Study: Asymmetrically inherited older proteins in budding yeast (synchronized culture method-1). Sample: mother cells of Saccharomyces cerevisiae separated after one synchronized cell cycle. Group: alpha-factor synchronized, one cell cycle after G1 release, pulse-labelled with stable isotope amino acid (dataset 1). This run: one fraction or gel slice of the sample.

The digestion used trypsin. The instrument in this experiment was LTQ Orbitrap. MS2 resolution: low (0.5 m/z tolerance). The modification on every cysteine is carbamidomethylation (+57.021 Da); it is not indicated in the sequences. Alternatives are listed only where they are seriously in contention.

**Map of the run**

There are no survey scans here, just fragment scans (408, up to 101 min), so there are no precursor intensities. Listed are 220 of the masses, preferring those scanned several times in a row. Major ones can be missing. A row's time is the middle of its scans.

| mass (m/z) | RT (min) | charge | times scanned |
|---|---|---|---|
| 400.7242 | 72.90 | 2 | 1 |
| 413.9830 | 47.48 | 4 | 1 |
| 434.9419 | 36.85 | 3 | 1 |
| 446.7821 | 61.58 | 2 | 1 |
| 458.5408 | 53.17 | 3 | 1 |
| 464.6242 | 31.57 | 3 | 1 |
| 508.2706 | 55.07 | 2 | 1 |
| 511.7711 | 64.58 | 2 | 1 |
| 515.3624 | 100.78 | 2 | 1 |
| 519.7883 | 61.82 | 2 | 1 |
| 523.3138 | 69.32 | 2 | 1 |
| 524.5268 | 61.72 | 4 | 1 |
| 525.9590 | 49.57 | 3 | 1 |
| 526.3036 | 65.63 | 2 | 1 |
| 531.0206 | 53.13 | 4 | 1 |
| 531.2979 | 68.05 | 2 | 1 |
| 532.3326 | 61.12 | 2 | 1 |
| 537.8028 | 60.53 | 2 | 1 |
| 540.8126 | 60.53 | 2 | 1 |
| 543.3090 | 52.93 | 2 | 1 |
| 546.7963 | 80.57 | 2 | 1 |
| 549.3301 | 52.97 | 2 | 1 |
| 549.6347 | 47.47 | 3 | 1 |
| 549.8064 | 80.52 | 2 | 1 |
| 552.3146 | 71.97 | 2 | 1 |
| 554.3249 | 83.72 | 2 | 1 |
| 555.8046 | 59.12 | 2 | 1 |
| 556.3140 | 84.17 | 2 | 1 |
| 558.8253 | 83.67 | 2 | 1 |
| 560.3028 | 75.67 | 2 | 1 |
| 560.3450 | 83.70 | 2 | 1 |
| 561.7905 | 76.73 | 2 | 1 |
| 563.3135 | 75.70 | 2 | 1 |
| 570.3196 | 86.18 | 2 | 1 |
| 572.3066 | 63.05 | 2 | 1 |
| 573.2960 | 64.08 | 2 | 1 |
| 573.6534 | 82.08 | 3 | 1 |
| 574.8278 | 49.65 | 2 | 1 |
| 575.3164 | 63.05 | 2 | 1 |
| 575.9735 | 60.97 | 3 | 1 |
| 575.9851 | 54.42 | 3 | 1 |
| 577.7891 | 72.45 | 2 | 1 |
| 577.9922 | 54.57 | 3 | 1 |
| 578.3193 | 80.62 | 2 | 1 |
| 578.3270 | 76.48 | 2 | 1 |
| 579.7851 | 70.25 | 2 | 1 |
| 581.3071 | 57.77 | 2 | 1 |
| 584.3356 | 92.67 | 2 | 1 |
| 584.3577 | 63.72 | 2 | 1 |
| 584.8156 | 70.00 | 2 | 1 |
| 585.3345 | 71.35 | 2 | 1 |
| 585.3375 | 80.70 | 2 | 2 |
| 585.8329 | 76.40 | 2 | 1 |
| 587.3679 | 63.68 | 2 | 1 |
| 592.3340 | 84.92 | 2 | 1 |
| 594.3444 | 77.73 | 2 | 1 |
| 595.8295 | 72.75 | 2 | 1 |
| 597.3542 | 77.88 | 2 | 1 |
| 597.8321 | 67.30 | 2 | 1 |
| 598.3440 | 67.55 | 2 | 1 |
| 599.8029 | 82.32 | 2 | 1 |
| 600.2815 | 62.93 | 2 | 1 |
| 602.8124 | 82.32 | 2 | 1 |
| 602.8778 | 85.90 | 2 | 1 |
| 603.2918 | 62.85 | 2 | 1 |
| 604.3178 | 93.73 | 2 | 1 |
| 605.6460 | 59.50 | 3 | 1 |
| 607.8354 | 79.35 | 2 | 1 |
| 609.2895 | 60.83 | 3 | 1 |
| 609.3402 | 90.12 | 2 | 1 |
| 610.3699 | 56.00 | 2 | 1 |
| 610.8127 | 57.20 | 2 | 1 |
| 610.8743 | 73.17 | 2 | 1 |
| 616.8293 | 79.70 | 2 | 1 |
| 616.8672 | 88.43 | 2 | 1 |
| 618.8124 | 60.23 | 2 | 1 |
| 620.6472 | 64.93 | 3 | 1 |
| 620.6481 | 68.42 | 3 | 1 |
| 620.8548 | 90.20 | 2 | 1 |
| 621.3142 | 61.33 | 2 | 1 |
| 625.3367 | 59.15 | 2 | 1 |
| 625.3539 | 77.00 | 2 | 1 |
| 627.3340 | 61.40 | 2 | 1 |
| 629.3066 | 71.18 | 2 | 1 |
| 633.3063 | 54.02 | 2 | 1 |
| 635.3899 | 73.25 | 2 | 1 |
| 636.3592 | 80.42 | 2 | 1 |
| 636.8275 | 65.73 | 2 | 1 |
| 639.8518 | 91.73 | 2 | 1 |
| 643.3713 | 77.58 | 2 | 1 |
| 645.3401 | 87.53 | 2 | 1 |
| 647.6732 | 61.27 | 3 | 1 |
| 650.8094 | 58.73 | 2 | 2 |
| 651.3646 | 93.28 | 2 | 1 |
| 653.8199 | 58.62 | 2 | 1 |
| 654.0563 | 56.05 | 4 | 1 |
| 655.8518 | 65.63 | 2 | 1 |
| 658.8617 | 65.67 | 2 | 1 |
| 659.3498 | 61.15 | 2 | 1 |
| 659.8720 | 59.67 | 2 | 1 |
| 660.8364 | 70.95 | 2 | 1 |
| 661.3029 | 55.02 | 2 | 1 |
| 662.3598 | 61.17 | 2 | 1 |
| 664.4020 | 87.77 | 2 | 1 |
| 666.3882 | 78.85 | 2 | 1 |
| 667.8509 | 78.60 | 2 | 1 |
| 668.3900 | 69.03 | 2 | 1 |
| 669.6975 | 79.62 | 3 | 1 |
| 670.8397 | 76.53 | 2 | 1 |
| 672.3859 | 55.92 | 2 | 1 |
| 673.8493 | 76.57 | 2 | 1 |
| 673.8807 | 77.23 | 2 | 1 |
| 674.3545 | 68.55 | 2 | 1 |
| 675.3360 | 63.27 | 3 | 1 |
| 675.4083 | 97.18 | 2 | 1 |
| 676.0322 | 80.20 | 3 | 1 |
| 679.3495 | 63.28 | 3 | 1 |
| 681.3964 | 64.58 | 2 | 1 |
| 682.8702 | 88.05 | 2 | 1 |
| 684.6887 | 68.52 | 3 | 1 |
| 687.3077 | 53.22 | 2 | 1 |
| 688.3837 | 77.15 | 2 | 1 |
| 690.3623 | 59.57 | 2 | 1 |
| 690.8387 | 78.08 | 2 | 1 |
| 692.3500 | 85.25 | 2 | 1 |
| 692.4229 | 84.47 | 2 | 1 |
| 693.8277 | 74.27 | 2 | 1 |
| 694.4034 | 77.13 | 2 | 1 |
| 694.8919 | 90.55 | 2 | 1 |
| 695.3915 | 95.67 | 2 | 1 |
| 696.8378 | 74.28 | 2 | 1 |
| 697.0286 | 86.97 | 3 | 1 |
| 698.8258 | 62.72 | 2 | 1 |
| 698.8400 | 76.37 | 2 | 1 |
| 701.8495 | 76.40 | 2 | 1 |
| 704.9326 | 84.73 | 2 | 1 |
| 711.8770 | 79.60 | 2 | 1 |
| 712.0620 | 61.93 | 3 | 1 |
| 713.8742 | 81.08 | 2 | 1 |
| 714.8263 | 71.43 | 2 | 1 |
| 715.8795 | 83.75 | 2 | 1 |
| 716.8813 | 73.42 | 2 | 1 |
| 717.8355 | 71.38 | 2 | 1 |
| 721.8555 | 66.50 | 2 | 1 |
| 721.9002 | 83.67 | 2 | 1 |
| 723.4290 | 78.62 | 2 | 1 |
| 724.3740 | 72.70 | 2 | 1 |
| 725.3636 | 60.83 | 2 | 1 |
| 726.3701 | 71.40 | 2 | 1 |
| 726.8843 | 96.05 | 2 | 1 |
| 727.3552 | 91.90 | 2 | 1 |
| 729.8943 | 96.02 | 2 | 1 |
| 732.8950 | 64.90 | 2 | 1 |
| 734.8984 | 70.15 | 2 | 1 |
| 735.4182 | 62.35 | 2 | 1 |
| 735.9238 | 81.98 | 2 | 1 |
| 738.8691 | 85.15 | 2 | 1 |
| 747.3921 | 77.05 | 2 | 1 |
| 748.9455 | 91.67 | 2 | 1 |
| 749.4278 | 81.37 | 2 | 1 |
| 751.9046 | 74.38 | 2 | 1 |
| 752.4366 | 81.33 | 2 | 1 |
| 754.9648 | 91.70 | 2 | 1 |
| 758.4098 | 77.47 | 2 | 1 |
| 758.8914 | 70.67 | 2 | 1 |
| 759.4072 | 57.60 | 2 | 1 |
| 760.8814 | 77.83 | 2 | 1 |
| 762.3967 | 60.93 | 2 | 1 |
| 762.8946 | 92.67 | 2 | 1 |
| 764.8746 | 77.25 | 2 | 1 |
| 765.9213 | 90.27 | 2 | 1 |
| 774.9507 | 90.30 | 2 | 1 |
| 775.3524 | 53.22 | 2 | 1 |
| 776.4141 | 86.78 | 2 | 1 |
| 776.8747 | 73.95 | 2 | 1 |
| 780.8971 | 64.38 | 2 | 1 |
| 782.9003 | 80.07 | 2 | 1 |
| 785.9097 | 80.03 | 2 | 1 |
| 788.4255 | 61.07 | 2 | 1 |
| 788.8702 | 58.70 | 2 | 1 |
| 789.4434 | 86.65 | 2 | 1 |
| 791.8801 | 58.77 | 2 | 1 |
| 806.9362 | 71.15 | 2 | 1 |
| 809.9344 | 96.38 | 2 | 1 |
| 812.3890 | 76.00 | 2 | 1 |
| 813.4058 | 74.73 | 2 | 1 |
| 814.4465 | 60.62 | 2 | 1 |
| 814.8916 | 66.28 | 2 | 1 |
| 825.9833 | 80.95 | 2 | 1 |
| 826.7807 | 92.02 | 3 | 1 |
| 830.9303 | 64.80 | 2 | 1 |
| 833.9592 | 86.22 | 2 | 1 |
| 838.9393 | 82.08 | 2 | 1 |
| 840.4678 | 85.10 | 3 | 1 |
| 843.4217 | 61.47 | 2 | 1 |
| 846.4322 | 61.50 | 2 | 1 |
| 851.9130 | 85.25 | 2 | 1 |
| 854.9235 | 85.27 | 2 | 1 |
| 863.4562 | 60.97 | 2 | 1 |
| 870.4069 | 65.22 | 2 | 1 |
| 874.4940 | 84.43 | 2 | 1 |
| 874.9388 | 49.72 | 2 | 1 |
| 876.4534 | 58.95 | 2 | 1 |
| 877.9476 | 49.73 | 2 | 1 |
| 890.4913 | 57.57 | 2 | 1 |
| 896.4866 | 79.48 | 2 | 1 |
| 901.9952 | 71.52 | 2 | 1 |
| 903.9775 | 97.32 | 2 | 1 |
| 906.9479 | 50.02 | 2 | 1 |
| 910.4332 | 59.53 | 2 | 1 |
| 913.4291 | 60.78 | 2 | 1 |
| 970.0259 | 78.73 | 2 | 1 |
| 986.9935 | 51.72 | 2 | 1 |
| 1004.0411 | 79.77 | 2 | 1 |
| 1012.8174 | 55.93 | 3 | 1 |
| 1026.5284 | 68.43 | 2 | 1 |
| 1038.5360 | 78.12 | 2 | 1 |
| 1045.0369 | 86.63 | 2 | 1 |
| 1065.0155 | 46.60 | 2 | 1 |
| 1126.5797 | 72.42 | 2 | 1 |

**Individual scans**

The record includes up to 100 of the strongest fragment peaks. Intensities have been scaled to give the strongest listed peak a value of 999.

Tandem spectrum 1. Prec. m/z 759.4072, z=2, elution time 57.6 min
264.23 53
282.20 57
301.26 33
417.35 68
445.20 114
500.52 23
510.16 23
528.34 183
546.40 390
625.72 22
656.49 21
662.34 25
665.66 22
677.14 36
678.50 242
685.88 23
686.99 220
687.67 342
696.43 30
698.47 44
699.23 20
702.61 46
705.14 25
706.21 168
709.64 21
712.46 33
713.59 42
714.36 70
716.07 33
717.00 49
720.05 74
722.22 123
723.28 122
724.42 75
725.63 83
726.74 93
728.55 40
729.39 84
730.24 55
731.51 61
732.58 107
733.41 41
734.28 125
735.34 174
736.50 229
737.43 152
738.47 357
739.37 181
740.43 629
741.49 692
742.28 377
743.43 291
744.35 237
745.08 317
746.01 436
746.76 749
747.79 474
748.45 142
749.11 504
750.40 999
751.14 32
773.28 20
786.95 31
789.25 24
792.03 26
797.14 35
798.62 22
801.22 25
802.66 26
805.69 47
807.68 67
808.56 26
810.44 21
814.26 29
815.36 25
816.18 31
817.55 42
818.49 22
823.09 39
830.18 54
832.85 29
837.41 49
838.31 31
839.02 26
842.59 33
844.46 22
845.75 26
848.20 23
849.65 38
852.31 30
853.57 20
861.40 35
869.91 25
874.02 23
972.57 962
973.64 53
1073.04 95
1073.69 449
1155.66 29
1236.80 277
Likeliest peptide: SGHYTPIPAGSSPLK[+6.0201]
Certainty: very strong, 99%
Source protein: H/ACA ribonucleoprotein complex subunit CBF5 (CBF5, P33322)
Matched peaks:
b3-H2O+ 264.23
b3+ 282.20
a4+ 417.35
b4+ 445.20
b5-H2O+ 528.34
b5+ 546.40
y13-H2O++ 678.50
y13++ 687.67
b7-H2O+ 738.47
b7-H2O+ iso1 739.37
precursor-H2O++ 750.40
b8+ 853.57
y10+ 972.57
y10+ iso1 973.64
y11+ 1073.69
b12+ 1155.66
y12+ 1236.80

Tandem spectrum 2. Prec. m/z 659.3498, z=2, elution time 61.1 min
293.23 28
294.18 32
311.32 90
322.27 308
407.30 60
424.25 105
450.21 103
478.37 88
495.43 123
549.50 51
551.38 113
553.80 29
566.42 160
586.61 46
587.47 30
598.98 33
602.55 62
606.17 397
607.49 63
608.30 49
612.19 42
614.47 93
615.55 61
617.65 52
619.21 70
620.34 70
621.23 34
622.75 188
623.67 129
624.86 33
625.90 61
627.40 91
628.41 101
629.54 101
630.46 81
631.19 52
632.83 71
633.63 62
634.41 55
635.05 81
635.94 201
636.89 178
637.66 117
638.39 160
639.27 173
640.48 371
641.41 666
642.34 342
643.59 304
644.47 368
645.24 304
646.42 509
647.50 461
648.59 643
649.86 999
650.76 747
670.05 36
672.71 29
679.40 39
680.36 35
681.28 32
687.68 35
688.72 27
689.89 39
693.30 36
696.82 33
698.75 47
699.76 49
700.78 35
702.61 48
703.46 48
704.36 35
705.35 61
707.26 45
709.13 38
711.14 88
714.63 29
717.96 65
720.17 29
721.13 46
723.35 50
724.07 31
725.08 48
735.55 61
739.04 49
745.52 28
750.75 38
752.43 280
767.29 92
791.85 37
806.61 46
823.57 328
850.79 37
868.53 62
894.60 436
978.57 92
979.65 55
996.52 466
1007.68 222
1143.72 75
Likeliest peptide: NPVLAANSTQFR
Certainty: very strong, 99%
Source protein: Invertase 2 (SUC2, P00724)
Matched peaks:
b3-H2O+ 293.23
b3-NH3+ 294.18
b3+ 311.32
y2+ 322.27
b4-NH3+ 407.30
b4+ 424.25
y3+ 450.21
b5-NH3+ 478.37
b5+ 495.43
y4+ 551.38
b6+ 566.42
y5+ 638.39
y6+ 752.43
y7+ 823.57
b9+ 868.53
y8+ 894.60
b10-H2O+ 978.57
b10+ 996.52
y9+ 1007.68
b11+ 1143.72

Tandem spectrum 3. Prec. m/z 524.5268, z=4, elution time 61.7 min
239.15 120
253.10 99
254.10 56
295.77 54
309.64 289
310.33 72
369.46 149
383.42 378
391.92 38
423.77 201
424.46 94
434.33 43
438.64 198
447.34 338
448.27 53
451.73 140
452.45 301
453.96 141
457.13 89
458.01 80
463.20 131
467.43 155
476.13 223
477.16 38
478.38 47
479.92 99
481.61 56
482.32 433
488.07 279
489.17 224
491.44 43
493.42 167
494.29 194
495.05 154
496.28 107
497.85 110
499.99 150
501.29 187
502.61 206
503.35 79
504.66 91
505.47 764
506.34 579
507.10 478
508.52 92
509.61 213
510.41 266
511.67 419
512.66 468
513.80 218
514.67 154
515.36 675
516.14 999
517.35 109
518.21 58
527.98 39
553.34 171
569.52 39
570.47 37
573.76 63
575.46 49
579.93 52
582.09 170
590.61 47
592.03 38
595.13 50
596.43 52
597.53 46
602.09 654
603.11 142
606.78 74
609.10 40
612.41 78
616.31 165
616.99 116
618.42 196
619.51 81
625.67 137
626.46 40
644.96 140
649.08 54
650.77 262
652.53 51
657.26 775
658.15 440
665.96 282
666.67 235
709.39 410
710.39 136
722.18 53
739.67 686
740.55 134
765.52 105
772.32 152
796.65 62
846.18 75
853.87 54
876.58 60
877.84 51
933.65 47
Likeliest peptide: NRPHLFQGVISHGVYQDK
Certainty: very strong, 99%
Source protein: 2-dehydropantoate 2-reductase (PAN5, P38787)
Matched peaks:
b2-H2O+ or b4++ 253.10
b5++ 309.64
b6++ 383.42
b7++ 447.34
b13+++ 482.32
b4+ 505.47
y4+ 553.34
b10++ 582.09
y11++ 602.09
b5+ 618.42
b5+ iso1 619.51
b11++ 625.67
y12++ 665.96
y6+ 709.39
y6+ iso1 710.39
y13++ 739.67
b6+ 765.52

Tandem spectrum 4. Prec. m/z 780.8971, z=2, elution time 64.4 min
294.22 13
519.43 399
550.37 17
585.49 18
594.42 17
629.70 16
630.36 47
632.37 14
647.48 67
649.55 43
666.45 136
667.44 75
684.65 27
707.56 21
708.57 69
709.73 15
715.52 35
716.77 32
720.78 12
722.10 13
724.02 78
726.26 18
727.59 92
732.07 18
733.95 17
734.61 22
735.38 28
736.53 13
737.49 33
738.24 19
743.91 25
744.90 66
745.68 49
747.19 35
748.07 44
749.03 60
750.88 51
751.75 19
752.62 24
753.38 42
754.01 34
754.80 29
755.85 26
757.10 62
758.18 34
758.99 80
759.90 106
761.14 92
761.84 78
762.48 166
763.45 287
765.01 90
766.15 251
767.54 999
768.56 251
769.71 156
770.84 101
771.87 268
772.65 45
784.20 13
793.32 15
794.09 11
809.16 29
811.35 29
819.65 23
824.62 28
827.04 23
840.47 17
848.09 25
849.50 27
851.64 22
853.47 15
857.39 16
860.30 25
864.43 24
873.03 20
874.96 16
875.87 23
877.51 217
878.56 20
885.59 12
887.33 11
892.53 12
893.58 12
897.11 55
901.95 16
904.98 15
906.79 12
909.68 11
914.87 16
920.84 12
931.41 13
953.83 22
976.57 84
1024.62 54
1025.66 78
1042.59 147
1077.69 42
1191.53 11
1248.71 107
Likeliest peptide: NPTGNTVVMQPQFK
Certainty: very strong, 99%
Source protein: Small ribosomal subunit protein mS46 (RSM28, Q03430)
Matched peaks:
y4+ 519.43
y5-NH3+ 630.36
y5+ 647.48
b7-H2O+ or y12-H2O++ 666.45
y13++ 724.02
precursor-H2O++ 771.87
y7+ 877.51
y7+ iso1 878.56
y8+ 976.57
b10-H2O+ 1024.62
b10+ 1042.59
y9+ 1077.69
y11+ 1248.71

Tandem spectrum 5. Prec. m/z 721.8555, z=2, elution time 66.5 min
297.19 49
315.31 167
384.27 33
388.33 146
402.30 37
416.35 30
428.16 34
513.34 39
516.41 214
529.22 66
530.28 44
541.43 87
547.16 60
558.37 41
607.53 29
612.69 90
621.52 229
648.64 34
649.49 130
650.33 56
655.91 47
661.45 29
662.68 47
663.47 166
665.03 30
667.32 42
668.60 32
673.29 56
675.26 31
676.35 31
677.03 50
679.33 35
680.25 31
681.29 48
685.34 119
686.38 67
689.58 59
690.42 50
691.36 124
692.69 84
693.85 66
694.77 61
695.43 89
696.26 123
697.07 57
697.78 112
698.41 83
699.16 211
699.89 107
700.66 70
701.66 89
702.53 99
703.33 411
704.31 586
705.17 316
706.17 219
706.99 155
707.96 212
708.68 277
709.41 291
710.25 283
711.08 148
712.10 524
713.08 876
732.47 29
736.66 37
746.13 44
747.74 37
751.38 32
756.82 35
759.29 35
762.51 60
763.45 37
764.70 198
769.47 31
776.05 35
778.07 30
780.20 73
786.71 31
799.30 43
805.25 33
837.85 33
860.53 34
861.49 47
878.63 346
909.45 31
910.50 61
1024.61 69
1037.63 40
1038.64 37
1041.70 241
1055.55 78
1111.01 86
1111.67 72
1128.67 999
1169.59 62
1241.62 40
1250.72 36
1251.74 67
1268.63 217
Likeliest peptide: NSISYNTFQNVR
Certainty: very strong, 99%
Source protein: Ubiquitin-conjugating enzyme E2 6 (UBC6, P33296)
Matched peaks:
b3-H2O+ 297.19
b3+ 315.31
b4-H2O+ 384.27
y3+ 388.33
b4+ 402.30
y4+ 516.41
y10++ 621.52
b6-H2O+ 661.45
y5+ 663.47
b6+ 679.33
precursor-H2O++ 713.08
b7-H2O+ 762.51
y7-H2O+ 860.53
y7+ 878.63
b8-H2O+ 909.45
b8-NH3+ 910.50
y8-NH3+ 1024.61
b9-H2O+ 1037.63
y8+ 1041.70
b9+ 1055.55
y9-NH3+ 1111.67
y9+ 1128.67
b10+ 1169.59
b11-H2O+ 1250.72
b11-NH3+ 1251.74
b11+ 1268.63

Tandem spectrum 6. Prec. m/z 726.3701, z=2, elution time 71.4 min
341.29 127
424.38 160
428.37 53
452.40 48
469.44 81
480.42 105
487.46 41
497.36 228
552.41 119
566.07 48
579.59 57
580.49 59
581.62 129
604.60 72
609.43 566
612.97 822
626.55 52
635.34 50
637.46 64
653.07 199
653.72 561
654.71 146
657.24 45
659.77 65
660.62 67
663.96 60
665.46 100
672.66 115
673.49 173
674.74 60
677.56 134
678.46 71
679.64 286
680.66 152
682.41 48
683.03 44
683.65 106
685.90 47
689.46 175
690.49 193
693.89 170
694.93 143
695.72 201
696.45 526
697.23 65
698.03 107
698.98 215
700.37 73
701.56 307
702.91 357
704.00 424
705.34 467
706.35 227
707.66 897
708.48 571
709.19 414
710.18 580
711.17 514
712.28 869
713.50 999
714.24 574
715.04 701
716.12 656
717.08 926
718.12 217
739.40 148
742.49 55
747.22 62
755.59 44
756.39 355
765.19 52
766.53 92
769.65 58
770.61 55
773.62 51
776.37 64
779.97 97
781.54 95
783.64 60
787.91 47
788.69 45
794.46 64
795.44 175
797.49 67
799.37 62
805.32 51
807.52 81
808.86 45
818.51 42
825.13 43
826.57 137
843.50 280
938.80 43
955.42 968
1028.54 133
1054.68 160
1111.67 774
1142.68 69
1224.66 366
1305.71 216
Likeliest peptide: NILGVCVSGQNYK
Certainty: very strong, 99%
Source protein: Intermembrane lipid transfer protein VPS13 (VPS13, Q07878)
Matched peaks:
b3+ 341.29
y3+ 424.38
a5+ or y8-H2O++ 469.44
b5-NH3+ 480.42
b5+ 497.36
y4+ 552.41
y5+ 609.43
y11++ 612.97
b6+ 657.24
y6+ 696.45
precursor-H2O++ 717.08
b7-NH3+ 739.40
b7+ 756.39
y7+ 795.44
b8-NH3+ 826.57
b8+ 843.50
y8+ 955.42
b10+ 1028.54
y9+ 1054.68
y10+ 1111.67
b11+ 1142.68
y11+ 1224.66
b12+ 1305.71

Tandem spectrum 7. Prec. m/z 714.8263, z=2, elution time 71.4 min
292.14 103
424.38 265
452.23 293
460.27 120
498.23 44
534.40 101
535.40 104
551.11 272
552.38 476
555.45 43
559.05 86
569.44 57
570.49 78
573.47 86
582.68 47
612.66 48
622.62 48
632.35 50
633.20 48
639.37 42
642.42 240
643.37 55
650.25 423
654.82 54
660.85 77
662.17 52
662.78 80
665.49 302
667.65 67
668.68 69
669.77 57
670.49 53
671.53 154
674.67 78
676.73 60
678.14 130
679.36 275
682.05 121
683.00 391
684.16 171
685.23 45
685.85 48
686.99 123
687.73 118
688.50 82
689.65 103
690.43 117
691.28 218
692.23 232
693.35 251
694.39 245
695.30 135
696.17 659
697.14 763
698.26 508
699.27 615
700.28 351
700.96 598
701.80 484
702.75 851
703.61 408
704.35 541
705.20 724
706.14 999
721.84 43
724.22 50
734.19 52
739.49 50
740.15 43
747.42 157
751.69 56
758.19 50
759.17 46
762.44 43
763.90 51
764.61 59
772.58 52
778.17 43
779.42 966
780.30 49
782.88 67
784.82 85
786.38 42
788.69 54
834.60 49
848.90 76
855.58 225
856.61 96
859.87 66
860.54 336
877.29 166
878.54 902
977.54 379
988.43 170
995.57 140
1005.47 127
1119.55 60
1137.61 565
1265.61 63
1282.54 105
Likeliest peptide: CMCVVNLQNYK
Certainty: very strong, 99%
Source protein: Large ribosomal subunit protein mL67 (MHR1, Q06630)
Matched peaks:
b2+ 292.14
y3+ 424.38
b3+ 452.23
y4-H2O+ 534.40
b4+ 551.11
y4+ 552.38
y9++ 569.44
b5-H2O+ 632.35
b5+ 650.25
y5+ 665.49
precursor-H2O++ 706.14
y6-NH3+ 762.44
y6+ 779.42
y6+ iso1 780.30
b7+ 877.29
y7+ 878.54
y8+ 977.54
b8-NH3+ 988.43
b8+ 1005.47
b9+ 1119.55
y9+ 1137.61
b10-NH3+ 1265.61
b10+ 1282.54

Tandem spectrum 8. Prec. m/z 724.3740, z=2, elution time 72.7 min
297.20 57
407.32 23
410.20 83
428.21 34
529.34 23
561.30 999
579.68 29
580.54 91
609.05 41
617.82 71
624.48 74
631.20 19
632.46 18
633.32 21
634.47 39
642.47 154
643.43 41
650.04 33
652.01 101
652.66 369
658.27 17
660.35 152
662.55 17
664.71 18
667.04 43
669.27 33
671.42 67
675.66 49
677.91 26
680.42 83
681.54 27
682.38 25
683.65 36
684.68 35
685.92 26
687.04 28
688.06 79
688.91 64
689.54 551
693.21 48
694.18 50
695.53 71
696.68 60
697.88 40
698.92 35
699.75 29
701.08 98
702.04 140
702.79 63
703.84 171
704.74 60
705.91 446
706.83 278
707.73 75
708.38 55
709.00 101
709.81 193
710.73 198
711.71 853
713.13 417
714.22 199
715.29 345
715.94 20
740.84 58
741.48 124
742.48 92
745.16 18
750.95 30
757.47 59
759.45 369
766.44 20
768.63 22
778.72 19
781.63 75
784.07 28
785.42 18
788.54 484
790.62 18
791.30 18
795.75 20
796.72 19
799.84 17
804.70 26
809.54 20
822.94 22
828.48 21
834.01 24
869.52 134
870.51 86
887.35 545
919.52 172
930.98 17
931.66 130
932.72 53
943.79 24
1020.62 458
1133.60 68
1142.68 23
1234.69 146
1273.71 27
Likeliest peptide: NVTITMVQPGTMR
Certainty: very strong, 99%
Source protein: Uncharacterized oxidoreductase YNL181W (PBR1, P53878)
Matched peaks:
b3-H2O+ 297.20
y3+ 407.32
b4-H2O+ 410.20
b4+ 428.21
b5+ 529.34
y5+ 561.30
b6-H2O+ 642.47
b6+ 660.35
y6-H2O+ 671.42
y6+ 689.54
precursor-H2O++ 715.29
b7-H2O+ 741.48
b7+ 759.45
y7+ 788.54
b8-H2O+ 869.52
y8+ 919.52
y9+ 1020.62
y10+ 1133.60
b11+ 1142.68
y11+ 1234.69
b12+ 1273.71

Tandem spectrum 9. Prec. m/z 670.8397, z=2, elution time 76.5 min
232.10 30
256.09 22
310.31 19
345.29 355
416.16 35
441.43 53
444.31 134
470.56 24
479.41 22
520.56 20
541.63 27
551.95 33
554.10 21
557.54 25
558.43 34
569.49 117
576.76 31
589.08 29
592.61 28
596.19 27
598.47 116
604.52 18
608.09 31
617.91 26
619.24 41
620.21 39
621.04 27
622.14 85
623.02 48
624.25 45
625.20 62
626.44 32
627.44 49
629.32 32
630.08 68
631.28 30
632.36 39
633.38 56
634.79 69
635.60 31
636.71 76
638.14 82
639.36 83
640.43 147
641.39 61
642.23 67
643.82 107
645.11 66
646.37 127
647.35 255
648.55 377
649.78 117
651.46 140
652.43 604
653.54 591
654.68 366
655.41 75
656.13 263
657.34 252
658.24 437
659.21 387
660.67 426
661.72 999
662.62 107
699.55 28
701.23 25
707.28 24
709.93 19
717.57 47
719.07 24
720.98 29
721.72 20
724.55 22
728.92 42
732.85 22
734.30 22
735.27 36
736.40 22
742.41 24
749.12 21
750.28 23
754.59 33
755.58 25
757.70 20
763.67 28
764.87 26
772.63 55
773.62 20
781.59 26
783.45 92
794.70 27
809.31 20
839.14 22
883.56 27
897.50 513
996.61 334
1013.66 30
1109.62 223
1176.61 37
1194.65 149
Likeliest peptide: CALVNTIQMYK
Certainty: very strong, 99%
Source protein: Endoplasmic reticulum transmembrane helix translocase (SPF1, P39986)
Matched peaks:
b2+ 232.10
y2+ 310.31
b3+ 345.29
y3+ 441.43
b4+ 444.31
b5+ 558.43
y4+ 569.49
precursor-H2O++ 661.72
y6+ 783.45
b8-NH3+ 883.56
y7+ 897.50
y8+ 996.61
b9-H2O+ 1013.66
y9+ 1109.62
b10-H2O+ 1176.61
b10+ 1194.65

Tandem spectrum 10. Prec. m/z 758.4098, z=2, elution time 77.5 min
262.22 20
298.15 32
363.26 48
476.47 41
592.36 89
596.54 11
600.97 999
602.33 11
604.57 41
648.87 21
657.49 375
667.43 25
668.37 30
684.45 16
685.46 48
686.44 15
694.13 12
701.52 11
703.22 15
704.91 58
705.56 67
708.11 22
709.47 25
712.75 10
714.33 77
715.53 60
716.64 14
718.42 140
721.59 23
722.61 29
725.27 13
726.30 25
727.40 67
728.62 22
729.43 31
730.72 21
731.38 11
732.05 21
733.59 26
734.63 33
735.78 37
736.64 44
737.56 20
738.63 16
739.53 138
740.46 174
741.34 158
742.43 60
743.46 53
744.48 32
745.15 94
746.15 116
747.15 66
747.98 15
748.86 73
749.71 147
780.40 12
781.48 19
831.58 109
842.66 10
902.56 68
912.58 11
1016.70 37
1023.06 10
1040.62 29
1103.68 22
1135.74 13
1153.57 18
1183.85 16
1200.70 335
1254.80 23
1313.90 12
Likeliest peptide: TTLPSNALNQLTSR
Certainty: very strong, 99%
Source protein: Acetolactate synthase catalytic subunit, mitochondrial (ILV2, P07342)
Matched peaks:
y2+ 262.22
b3-H2O+ 298.15
y3+ 363.26
y4+ 476.47
y11++ 600.97
y12++ 657.49
b7-H2O+ 667.43
b7-NH3+ 668.37
b7+ 685.46
b7+ iso1 686.44
y13++ 708.11
y6+ 718.42
precursor-H2O++ 749.71
y7+ 831.58
y8+ 902.56
b9+ 912.58
y9+ 1016.70
b10+ 1040.62
y10+ 1103.68
y11+ 1200.70
b12+ 1254.80

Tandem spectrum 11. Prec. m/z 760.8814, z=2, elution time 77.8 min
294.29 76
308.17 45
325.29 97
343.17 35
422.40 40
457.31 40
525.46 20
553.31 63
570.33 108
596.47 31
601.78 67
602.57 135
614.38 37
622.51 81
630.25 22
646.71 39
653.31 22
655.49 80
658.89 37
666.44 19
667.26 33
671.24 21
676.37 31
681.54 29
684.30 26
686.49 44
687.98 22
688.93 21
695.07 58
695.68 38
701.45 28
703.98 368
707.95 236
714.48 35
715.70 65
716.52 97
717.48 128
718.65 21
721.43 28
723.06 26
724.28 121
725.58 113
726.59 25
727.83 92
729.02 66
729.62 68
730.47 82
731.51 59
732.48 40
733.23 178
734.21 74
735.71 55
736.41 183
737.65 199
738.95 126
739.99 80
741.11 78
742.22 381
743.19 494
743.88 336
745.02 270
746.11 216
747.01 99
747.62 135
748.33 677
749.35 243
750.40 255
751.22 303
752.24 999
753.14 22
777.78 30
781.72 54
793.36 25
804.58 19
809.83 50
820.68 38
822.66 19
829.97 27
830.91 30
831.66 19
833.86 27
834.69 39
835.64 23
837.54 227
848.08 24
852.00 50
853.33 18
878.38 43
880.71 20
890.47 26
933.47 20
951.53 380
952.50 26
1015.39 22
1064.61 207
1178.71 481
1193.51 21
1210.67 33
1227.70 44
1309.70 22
Likeliest peptide: NPMNLNTNSLQFK
Certainty: very strong, 99%
Source protein: ATP-dependent RNA helicase DBP6 (DBP6, P53734)
Matched peaks:
y2+ 294.29
b3-H2O+ 325.29
b3+ 343.17
y3+ 422.40
b4+ 457.31
b5-NH3+ 553.31
b5+ 570.33
y5+ 622.51
b6-H2O+ 666.44
b6-NH3+ 667.26
b6+ 684.30
y12++ 703.98
y6+ 736.41
precursor-H2O++ 752.24
y7+ 837.54
y8-H2O+ 933.47
y8+ 951.53
y8+ iso1 952.50
y9+ 1064.61
y10+ 1178.71
b11-NH3+ 1210.67
b11+ 1227.70
y11+ 1309.70

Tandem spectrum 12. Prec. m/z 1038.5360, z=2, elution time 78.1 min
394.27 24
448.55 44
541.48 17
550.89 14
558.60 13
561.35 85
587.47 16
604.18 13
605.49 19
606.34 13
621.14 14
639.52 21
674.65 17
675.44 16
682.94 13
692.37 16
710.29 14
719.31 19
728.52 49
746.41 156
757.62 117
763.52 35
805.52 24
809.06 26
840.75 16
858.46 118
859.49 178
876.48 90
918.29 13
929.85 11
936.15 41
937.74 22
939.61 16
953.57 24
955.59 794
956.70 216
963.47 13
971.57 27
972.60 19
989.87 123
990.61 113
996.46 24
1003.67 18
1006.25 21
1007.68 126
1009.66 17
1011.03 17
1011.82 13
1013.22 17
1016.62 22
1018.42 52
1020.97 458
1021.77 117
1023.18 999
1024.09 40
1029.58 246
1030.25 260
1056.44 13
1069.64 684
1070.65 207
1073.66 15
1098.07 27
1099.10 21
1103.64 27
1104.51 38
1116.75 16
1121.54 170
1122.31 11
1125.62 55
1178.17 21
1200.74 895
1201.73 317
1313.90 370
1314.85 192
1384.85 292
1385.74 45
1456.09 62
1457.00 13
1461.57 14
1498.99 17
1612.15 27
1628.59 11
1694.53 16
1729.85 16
Likeliest peptide: QGSSSSSAAIMNPTPVLTVTK
Certainty: very strong, 99%
Source protein: Serine/threonine-protein phosphatase 2A 56 kDa regulatory subunit delta isoform (RTS1, P38903)
Matched peaks:
y4+ 448.55
y5+ 561.35
y14++ 728.52
b9-NH3+ 746.41
y7+ 757.62
b9+ 763.52
y8+ or b10-H2O+ 858.46
b10-NH3+ 859.49
b10+ 876.48
y9+ 955.59
y9+ iso1 956.70
b11-NH3+ 990.61
b11+ 1007.68
precursor-H2O++ 1029.58
y10+ 1069.64
y10+ iso1 1070.65
b12-H2O+ 1103.64
b12-NH3+ 1104.51
b12+ 1121.54
y11+ 1200.74
y11+ iso1 1201.73
y12+ 1313.90
y12+ iso1 1314.85
y13+ 1384.85
y13+ iso1 1385.74
y14+ 1456.09
y14+ iso1 1457.00

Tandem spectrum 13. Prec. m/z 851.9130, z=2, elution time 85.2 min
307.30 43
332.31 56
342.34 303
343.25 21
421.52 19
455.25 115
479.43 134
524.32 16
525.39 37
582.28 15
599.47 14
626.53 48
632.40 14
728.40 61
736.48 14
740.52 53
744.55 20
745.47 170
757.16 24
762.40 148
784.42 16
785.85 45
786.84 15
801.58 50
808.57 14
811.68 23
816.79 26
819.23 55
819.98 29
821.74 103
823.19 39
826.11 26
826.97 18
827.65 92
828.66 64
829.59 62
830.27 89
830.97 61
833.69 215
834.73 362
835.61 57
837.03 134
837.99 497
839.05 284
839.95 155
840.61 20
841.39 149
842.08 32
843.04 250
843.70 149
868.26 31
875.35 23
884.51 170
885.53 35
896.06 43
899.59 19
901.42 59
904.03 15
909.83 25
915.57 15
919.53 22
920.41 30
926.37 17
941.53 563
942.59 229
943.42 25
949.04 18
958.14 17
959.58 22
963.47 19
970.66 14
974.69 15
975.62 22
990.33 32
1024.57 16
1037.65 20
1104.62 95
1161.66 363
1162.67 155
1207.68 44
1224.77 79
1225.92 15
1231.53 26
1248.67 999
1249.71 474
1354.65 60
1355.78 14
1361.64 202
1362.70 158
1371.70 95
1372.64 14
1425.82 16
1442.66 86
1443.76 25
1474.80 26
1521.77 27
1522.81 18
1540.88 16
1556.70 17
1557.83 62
Likeliest peptide: NNLISGYGGSNFFANK
Certainty: very strong, 99%
Source protein: Sorting nexin-4 (SNX4, P47057)
Matched peaks:
y3+ 332.31
b3+ 342.34
b4+ 455.25
y4+ 479.43
b5-NH3+ 525.39
y5+ 626.53
y6+ 740.52
b7-H2O+ 744.55
b7-NH3+ 745.47
b7+ 762.40
b8-H2O+ 801.58
y7+ 827.65
y7+ iso1 828.66
precursor-H2O++ 843.04
y8+ 884.51
y8+ iso1 885.53
y9+ 941.53
y9+ iso1 942.59
y10+ 1104.62
y11+ 1161.66
y11+ iso1 1162.67
b12-NH3+ 1207.68
b12+ 1224.77
b12+ iso1 1225.92
y12-NH3+ 1231.53
y12+ 1248.67
y12+ iso1 1249.71
b13-NH3+ 1354.65
b13-NH3+ iso1 1355.78
y13+ 1361.64
y13+ iso1 1362.70
b13+ 1371.70
b13+ iso1 1372.64
b14+ 1442.66
b14+ iso1 1443.76
y14+ 1474.80

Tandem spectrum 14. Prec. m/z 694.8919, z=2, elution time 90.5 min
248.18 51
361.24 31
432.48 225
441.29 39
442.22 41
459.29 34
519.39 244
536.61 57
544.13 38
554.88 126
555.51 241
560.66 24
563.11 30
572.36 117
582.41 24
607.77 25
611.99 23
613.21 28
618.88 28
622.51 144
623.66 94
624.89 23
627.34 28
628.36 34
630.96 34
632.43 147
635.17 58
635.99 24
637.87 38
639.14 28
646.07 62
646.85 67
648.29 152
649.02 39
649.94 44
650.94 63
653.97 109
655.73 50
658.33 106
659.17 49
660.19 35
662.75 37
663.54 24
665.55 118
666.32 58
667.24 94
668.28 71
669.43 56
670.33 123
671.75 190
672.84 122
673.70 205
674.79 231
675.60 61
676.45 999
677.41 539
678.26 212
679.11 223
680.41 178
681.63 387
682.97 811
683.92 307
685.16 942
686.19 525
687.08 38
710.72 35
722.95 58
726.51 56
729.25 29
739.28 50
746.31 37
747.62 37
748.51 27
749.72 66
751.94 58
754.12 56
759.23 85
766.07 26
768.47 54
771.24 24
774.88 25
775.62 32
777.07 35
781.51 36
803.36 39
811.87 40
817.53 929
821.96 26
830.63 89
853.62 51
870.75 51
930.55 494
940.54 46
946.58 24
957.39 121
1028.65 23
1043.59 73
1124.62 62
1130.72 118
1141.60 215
Likeliest peptide: NGSSLLGQISAITK
Certainty: very strong, 99%
Source protein: rRNA biogenesis protein RRP5 (RRP5, Q05022)
Matched peaks:
y2+ 248.18
y3+ 361.24
y4+ 432.48
b5-H2O+ 441.29
b5-NH3+ 442.22
b5+ 459.29
y5+ 519.39
b6+ 572.36
y6+ 632.43
y8+ 817.53
y9+ 930.55
b10-NH3+ 940.54
b10+ 957.39
b11+ 1028.65
y10+ 1043.59
b12-NH3+ 1124.62
y11+ 1130.72
b12+ 1141.60

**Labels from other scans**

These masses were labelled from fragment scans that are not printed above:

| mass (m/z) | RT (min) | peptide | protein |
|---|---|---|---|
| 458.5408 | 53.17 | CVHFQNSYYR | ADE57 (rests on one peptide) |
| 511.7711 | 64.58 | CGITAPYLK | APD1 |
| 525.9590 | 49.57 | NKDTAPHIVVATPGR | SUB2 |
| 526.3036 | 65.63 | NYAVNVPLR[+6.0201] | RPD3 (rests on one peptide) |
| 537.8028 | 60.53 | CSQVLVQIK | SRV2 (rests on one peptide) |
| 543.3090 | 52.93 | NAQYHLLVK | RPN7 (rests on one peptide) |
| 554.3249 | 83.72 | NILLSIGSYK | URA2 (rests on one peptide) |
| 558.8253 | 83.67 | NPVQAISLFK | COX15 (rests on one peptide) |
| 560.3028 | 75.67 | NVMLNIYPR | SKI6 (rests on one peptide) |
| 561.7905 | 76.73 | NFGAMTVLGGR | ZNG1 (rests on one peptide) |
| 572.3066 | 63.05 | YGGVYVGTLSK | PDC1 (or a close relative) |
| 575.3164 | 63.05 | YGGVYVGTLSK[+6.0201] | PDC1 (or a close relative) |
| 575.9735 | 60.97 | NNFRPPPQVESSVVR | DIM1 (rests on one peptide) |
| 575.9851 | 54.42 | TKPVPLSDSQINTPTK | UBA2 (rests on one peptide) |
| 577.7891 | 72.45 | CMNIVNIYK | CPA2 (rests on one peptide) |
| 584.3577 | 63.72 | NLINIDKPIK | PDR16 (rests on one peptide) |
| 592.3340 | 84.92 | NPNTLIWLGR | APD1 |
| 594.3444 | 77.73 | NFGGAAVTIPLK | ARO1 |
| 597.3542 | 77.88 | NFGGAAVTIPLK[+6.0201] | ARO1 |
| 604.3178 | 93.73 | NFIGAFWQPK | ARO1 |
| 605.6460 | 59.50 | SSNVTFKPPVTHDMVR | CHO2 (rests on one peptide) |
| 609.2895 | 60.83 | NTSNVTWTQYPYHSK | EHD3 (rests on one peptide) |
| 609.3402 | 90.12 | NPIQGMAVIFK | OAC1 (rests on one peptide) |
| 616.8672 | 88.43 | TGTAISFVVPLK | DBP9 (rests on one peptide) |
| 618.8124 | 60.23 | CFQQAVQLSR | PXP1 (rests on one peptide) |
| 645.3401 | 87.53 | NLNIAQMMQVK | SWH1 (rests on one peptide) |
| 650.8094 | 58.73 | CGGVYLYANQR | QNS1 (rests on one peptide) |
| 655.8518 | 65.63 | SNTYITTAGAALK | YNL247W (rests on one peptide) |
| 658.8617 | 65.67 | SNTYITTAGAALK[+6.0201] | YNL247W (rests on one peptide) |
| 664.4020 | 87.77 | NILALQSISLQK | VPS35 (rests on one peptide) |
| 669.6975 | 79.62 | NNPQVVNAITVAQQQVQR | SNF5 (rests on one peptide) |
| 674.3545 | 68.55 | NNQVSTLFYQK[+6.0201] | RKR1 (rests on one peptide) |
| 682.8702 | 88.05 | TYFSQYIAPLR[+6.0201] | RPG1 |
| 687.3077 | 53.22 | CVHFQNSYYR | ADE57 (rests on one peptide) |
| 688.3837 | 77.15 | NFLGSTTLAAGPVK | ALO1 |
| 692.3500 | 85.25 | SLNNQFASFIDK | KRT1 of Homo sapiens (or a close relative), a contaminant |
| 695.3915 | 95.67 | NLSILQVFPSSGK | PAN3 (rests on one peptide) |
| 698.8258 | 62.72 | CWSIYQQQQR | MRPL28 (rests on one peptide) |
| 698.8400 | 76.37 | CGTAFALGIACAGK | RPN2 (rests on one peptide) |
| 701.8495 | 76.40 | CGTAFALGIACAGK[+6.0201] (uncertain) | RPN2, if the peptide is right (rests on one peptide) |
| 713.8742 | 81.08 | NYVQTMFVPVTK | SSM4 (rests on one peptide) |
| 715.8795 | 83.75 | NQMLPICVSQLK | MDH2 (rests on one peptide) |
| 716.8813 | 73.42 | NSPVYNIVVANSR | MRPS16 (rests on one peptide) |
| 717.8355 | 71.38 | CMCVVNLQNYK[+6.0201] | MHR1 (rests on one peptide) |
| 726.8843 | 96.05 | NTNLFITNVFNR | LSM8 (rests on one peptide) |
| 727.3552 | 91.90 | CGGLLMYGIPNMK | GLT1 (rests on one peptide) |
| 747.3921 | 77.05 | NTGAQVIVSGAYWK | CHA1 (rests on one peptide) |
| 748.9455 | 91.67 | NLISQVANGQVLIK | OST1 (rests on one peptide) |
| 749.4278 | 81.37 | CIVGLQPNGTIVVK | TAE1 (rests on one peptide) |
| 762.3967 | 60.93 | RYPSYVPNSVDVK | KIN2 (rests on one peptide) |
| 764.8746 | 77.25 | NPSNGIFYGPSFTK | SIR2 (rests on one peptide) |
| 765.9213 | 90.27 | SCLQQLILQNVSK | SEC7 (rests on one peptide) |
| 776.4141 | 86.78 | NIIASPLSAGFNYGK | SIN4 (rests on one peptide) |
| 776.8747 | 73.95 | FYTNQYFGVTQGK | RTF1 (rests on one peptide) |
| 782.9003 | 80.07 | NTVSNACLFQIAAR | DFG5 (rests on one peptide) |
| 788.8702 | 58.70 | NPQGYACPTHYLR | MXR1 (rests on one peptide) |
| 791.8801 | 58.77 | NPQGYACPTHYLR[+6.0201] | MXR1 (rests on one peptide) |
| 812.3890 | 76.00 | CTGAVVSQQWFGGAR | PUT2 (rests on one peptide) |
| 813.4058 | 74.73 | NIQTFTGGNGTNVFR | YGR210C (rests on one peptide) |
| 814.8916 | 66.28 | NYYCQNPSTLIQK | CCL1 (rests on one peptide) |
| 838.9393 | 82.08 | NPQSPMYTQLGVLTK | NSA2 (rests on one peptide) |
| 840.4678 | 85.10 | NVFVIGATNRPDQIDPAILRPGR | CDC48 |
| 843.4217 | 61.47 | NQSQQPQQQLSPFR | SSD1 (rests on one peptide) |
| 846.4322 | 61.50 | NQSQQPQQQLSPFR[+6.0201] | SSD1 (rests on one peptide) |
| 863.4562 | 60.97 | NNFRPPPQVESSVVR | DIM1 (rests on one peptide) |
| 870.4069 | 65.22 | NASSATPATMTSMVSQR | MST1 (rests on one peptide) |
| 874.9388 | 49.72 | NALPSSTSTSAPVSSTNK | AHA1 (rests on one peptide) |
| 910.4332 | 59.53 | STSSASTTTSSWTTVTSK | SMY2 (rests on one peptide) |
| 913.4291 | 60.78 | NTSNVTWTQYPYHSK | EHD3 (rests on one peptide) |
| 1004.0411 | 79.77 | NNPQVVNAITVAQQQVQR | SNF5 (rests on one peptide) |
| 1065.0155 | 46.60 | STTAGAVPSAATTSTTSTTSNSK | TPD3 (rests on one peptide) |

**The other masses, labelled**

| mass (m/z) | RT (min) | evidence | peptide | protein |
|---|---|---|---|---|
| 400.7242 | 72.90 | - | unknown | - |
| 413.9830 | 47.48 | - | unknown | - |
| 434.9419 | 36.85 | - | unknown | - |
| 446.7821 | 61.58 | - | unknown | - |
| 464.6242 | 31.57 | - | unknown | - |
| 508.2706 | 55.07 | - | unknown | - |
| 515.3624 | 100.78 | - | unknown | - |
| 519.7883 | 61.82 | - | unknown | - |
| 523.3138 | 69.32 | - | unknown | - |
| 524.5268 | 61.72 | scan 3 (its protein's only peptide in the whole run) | NRPHLFQGVISHGVYQDK | PAN5 (rests on one peptide) |
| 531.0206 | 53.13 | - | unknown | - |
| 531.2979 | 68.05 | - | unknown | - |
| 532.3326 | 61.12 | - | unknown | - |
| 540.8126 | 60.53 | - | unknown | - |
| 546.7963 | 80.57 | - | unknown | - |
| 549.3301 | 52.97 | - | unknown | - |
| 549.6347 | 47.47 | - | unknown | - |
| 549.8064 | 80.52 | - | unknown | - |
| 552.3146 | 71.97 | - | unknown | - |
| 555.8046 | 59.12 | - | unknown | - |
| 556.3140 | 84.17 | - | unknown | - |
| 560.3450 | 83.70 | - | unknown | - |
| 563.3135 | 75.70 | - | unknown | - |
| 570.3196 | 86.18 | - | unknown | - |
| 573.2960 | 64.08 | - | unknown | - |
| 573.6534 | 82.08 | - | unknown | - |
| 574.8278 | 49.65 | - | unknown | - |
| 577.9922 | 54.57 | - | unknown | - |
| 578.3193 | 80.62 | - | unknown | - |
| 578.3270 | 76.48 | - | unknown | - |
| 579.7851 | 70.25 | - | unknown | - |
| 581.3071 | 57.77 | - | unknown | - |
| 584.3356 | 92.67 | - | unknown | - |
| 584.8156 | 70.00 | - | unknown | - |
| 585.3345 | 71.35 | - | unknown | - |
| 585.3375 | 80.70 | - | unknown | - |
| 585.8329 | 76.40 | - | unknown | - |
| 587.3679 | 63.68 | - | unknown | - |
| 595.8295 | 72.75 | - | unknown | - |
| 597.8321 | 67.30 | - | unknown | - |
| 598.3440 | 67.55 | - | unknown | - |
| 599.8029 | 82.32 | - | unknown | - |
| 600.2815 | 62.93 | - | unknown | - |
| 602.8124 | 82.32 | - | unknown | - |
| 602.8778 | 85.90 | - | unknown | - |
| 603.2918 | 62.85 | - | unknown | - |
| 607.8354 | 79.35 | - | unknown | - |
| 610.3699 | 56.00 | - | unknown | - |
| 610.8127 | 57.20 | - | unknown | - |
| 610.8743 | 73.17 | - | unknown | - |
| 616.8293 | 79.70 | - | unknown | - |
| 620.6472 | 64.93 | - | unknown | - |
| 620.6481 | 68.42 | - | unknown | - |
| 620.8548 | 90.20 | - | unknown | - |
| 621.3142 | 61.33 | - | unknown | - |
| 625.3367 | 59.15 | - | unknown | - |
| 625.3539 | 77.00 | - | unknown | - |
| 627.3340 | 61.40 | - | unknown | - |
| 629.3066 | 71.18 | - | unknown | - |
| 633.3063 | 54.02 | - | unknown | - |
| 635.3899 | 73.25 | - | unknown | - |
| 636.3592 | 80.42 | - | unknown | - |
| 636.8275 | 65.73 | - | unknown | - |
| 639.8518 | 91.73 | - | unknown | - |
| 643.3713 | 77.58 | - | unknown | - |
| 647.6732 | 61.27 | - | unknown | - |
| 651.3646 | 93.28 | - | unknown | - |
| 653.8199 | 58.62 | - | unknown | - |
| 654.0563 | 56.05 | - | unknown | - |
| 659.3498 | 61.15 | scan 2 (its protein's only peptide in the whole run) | NPVLAANSTQFR | SUC2 (rests on one peptide) |
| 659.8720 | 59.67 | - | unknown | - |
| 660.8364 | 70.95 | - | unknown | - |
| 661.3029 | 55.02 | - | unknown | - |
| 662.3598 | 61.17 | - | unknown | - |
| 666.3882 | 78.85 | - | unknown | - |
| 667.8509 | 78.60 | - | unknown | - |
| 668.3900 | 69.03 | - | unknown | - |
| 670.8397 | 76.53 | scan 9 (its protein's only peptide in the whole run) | CALVNTIQMYK | SPF1 (rests on one peptide) |
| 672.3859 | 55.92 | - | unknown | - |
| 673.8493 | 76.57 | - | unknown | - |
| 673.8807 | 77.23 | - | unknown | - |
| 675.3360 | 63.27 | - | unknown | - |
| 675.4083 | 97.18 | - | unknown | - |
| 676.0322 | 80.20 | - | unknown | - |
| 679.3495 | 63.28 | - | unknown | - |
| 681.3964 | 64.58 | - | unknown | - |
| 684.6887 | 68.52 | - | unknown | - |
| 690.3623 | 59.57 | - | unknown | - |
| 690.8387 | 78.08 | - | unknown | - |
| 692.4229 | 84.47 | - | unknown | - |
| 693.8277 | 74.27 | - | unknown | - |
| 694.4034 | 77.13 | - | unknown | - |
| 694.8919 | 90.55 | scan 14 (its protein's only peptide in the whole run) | NGSSLLGQISAITK | RRP5 (rests on one peptide) |
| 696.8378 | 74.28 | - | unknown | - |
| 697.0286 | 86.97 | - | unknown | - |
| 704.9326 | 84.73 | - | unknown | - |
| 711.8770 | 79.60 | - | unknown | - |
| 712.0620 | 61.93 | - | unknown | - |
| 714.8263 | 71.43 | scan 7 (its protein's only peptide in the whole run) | CMCVVNLQNYK | MHR1 (rests on one peptide) |
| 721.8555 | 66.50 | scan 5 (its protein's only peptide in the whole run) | NSISYNTFQNVR | UBC6 (rests on one peptide) |
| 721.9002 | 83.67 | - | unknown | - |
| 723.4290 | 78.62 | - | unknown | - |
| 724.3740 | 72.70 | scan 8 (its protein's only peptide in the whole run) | NVTITMVQPGTMR | PBR1 (rests on one peptide) |
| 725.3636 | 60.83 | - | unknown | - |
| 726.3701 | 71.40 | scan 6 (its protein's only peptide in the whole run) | NILGVCVSGQNYK | VPS13 (rests on one peptide) |
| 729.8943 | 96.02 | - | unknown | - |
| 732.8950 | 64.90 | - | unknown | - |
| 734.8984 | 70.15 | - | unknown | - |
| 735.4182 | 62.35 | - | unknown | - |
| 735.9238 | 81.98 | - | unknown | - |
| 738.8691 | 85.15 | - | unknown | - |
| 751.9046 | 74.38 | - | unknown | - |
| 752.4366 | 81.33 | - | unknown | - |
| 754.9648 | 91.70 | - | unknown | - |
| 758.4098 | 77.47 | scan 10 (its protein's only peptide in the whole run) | TTLPSNALNQLTSR | ILV2 (rests on one peptide) |
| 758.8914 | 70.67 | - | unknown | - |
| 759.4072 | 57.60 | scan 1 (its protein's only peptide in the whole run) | SGHYTPIPAGSSPLK[+6.0201] | CBF5 (rests on one peptide) |
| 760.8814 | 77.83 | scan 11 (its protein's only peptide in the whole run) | NPMNLNTNSLQFK | DBP6 (rests on one peptide) |
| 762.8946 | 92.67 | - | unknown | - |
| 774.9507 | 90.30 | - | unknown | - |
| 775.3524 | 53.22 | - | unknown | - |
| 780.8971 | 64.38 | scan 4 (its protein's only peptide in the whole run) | NPTGNTVVMQPQFK | RSM28 (rests on one peptide) |
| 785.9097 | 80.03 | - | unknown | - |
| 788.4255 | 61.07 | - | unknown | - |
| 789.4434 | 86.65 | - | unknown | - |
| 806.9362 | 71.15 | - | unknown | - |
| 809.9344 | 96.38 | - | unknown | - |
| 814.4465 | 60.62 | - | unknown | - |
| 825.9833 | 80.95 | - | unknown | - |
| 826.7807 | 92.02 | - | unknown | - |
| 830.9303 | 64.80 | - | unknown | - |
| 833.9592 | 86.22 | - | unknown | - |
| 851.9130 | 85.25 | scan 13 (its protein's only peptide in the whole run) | NNLISGYGGSNFFANK | SNX4 (rests on one peptide) |
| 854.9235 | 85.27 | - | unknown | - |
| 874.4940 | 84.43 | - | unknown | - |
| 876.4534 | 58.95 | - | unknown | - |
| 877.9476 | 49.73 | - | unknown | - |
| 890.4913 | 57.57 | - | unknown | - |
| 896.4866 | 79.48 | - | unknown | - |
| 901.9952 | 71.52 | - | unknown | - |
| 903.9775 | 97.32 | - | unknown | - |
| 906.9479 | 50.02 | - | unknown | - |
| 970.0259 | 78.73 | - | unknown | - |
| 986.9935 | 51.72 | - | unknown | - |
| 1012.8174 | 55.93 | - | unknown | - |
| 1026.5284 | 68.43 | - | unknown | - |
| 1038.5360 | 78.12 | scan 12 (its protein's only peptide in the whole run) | QGSSSSSAAIMNPTPVLTVTK | RTS1 (rests on one peptide) |
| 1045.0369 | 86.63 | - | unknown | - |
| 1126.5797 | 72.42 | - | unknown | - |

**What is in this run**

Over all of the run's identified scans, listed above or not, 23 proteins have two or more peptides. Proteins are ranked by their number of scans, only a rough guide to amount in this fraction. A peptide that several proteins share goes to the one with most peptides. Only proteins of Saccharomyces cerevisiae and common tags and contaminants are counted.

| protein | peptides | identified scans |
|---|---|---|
| Pyruvate decarboxylase isozyme 1 (PDC1, P06169) | 4 | 6 |
| Nucleoporin NUP2 (NUP2, P32499) | 3 | 4 |
| Polyadenylate-binding protein, cytoplasmic and nuclear (PAB1, P04147) | 2 | 4 |
| Cell division control protein 48 (CDC48, P25694) | 3 | 3 |
| Phosphoglycerate kinase (PGK1, P00560) | 3 | 3 |
| Pentafunctional AROM polypeptide (ARO1, P08566) | 2 | 3 |
| Large ribosomal subunit protein uL1A (RPL1A, P0CX43) | 2 | 3 |
| WW domain-containing protein WWM1 (WWM1, P43582) | 2 | 3 |
| Fatty acid synthase subunit beta (FAS1, P07149) | 2 | 3 |
| Elongation factor 1-alpha (TEF1, P02994) | 2 | 2 |
| Eukaryotic translation initiation factor 3 subunit A (RPG1, P38249) | 2 | 2 |
| Nucleoside diphosphate kinase (YNK1, P36010) | 2 | 2 |
| ATP-dependent RNA helicase SUB2 (SUB2, Q07478) | 2 | 2 |
| D-arabinono-1,4-lactone oxidase (ALO1, P54783) | 2 | 2 |
| Multisite-specific tRNA:(cytosine-C(5))-methyltransferase (NCL1, P38205) | 2 | 2 |
| Non-selective voltage-gated ion channel 1 (POR1, P04840) | 2 | 2 |
| Fructose-bisphosphate aldolase (FBA1, P14540) | 2 | 2 |
| Eukaryotic translation initiation factor 3 subunit B (PRT1, P06103) | 2 | 2 |
| Epsin-1 (ENT1, Q12518) | 2 | 2 |
| 5-methyltetrahydropteroyltriglutamate--homocysteine methyltransferase (MET6, P05694) | 2 | 2 |
| Actin patches distal protein 1 (APD1, P38281) | 2 | 2 |
| SWI5-dependent HO expression protein 3 (SHE3, P38272) | 2 | 2 |
| Keratin, type II cytoskeletal 1 (KRT1, P04264, Homo sapiens), a common contaminant | 2 | 2 |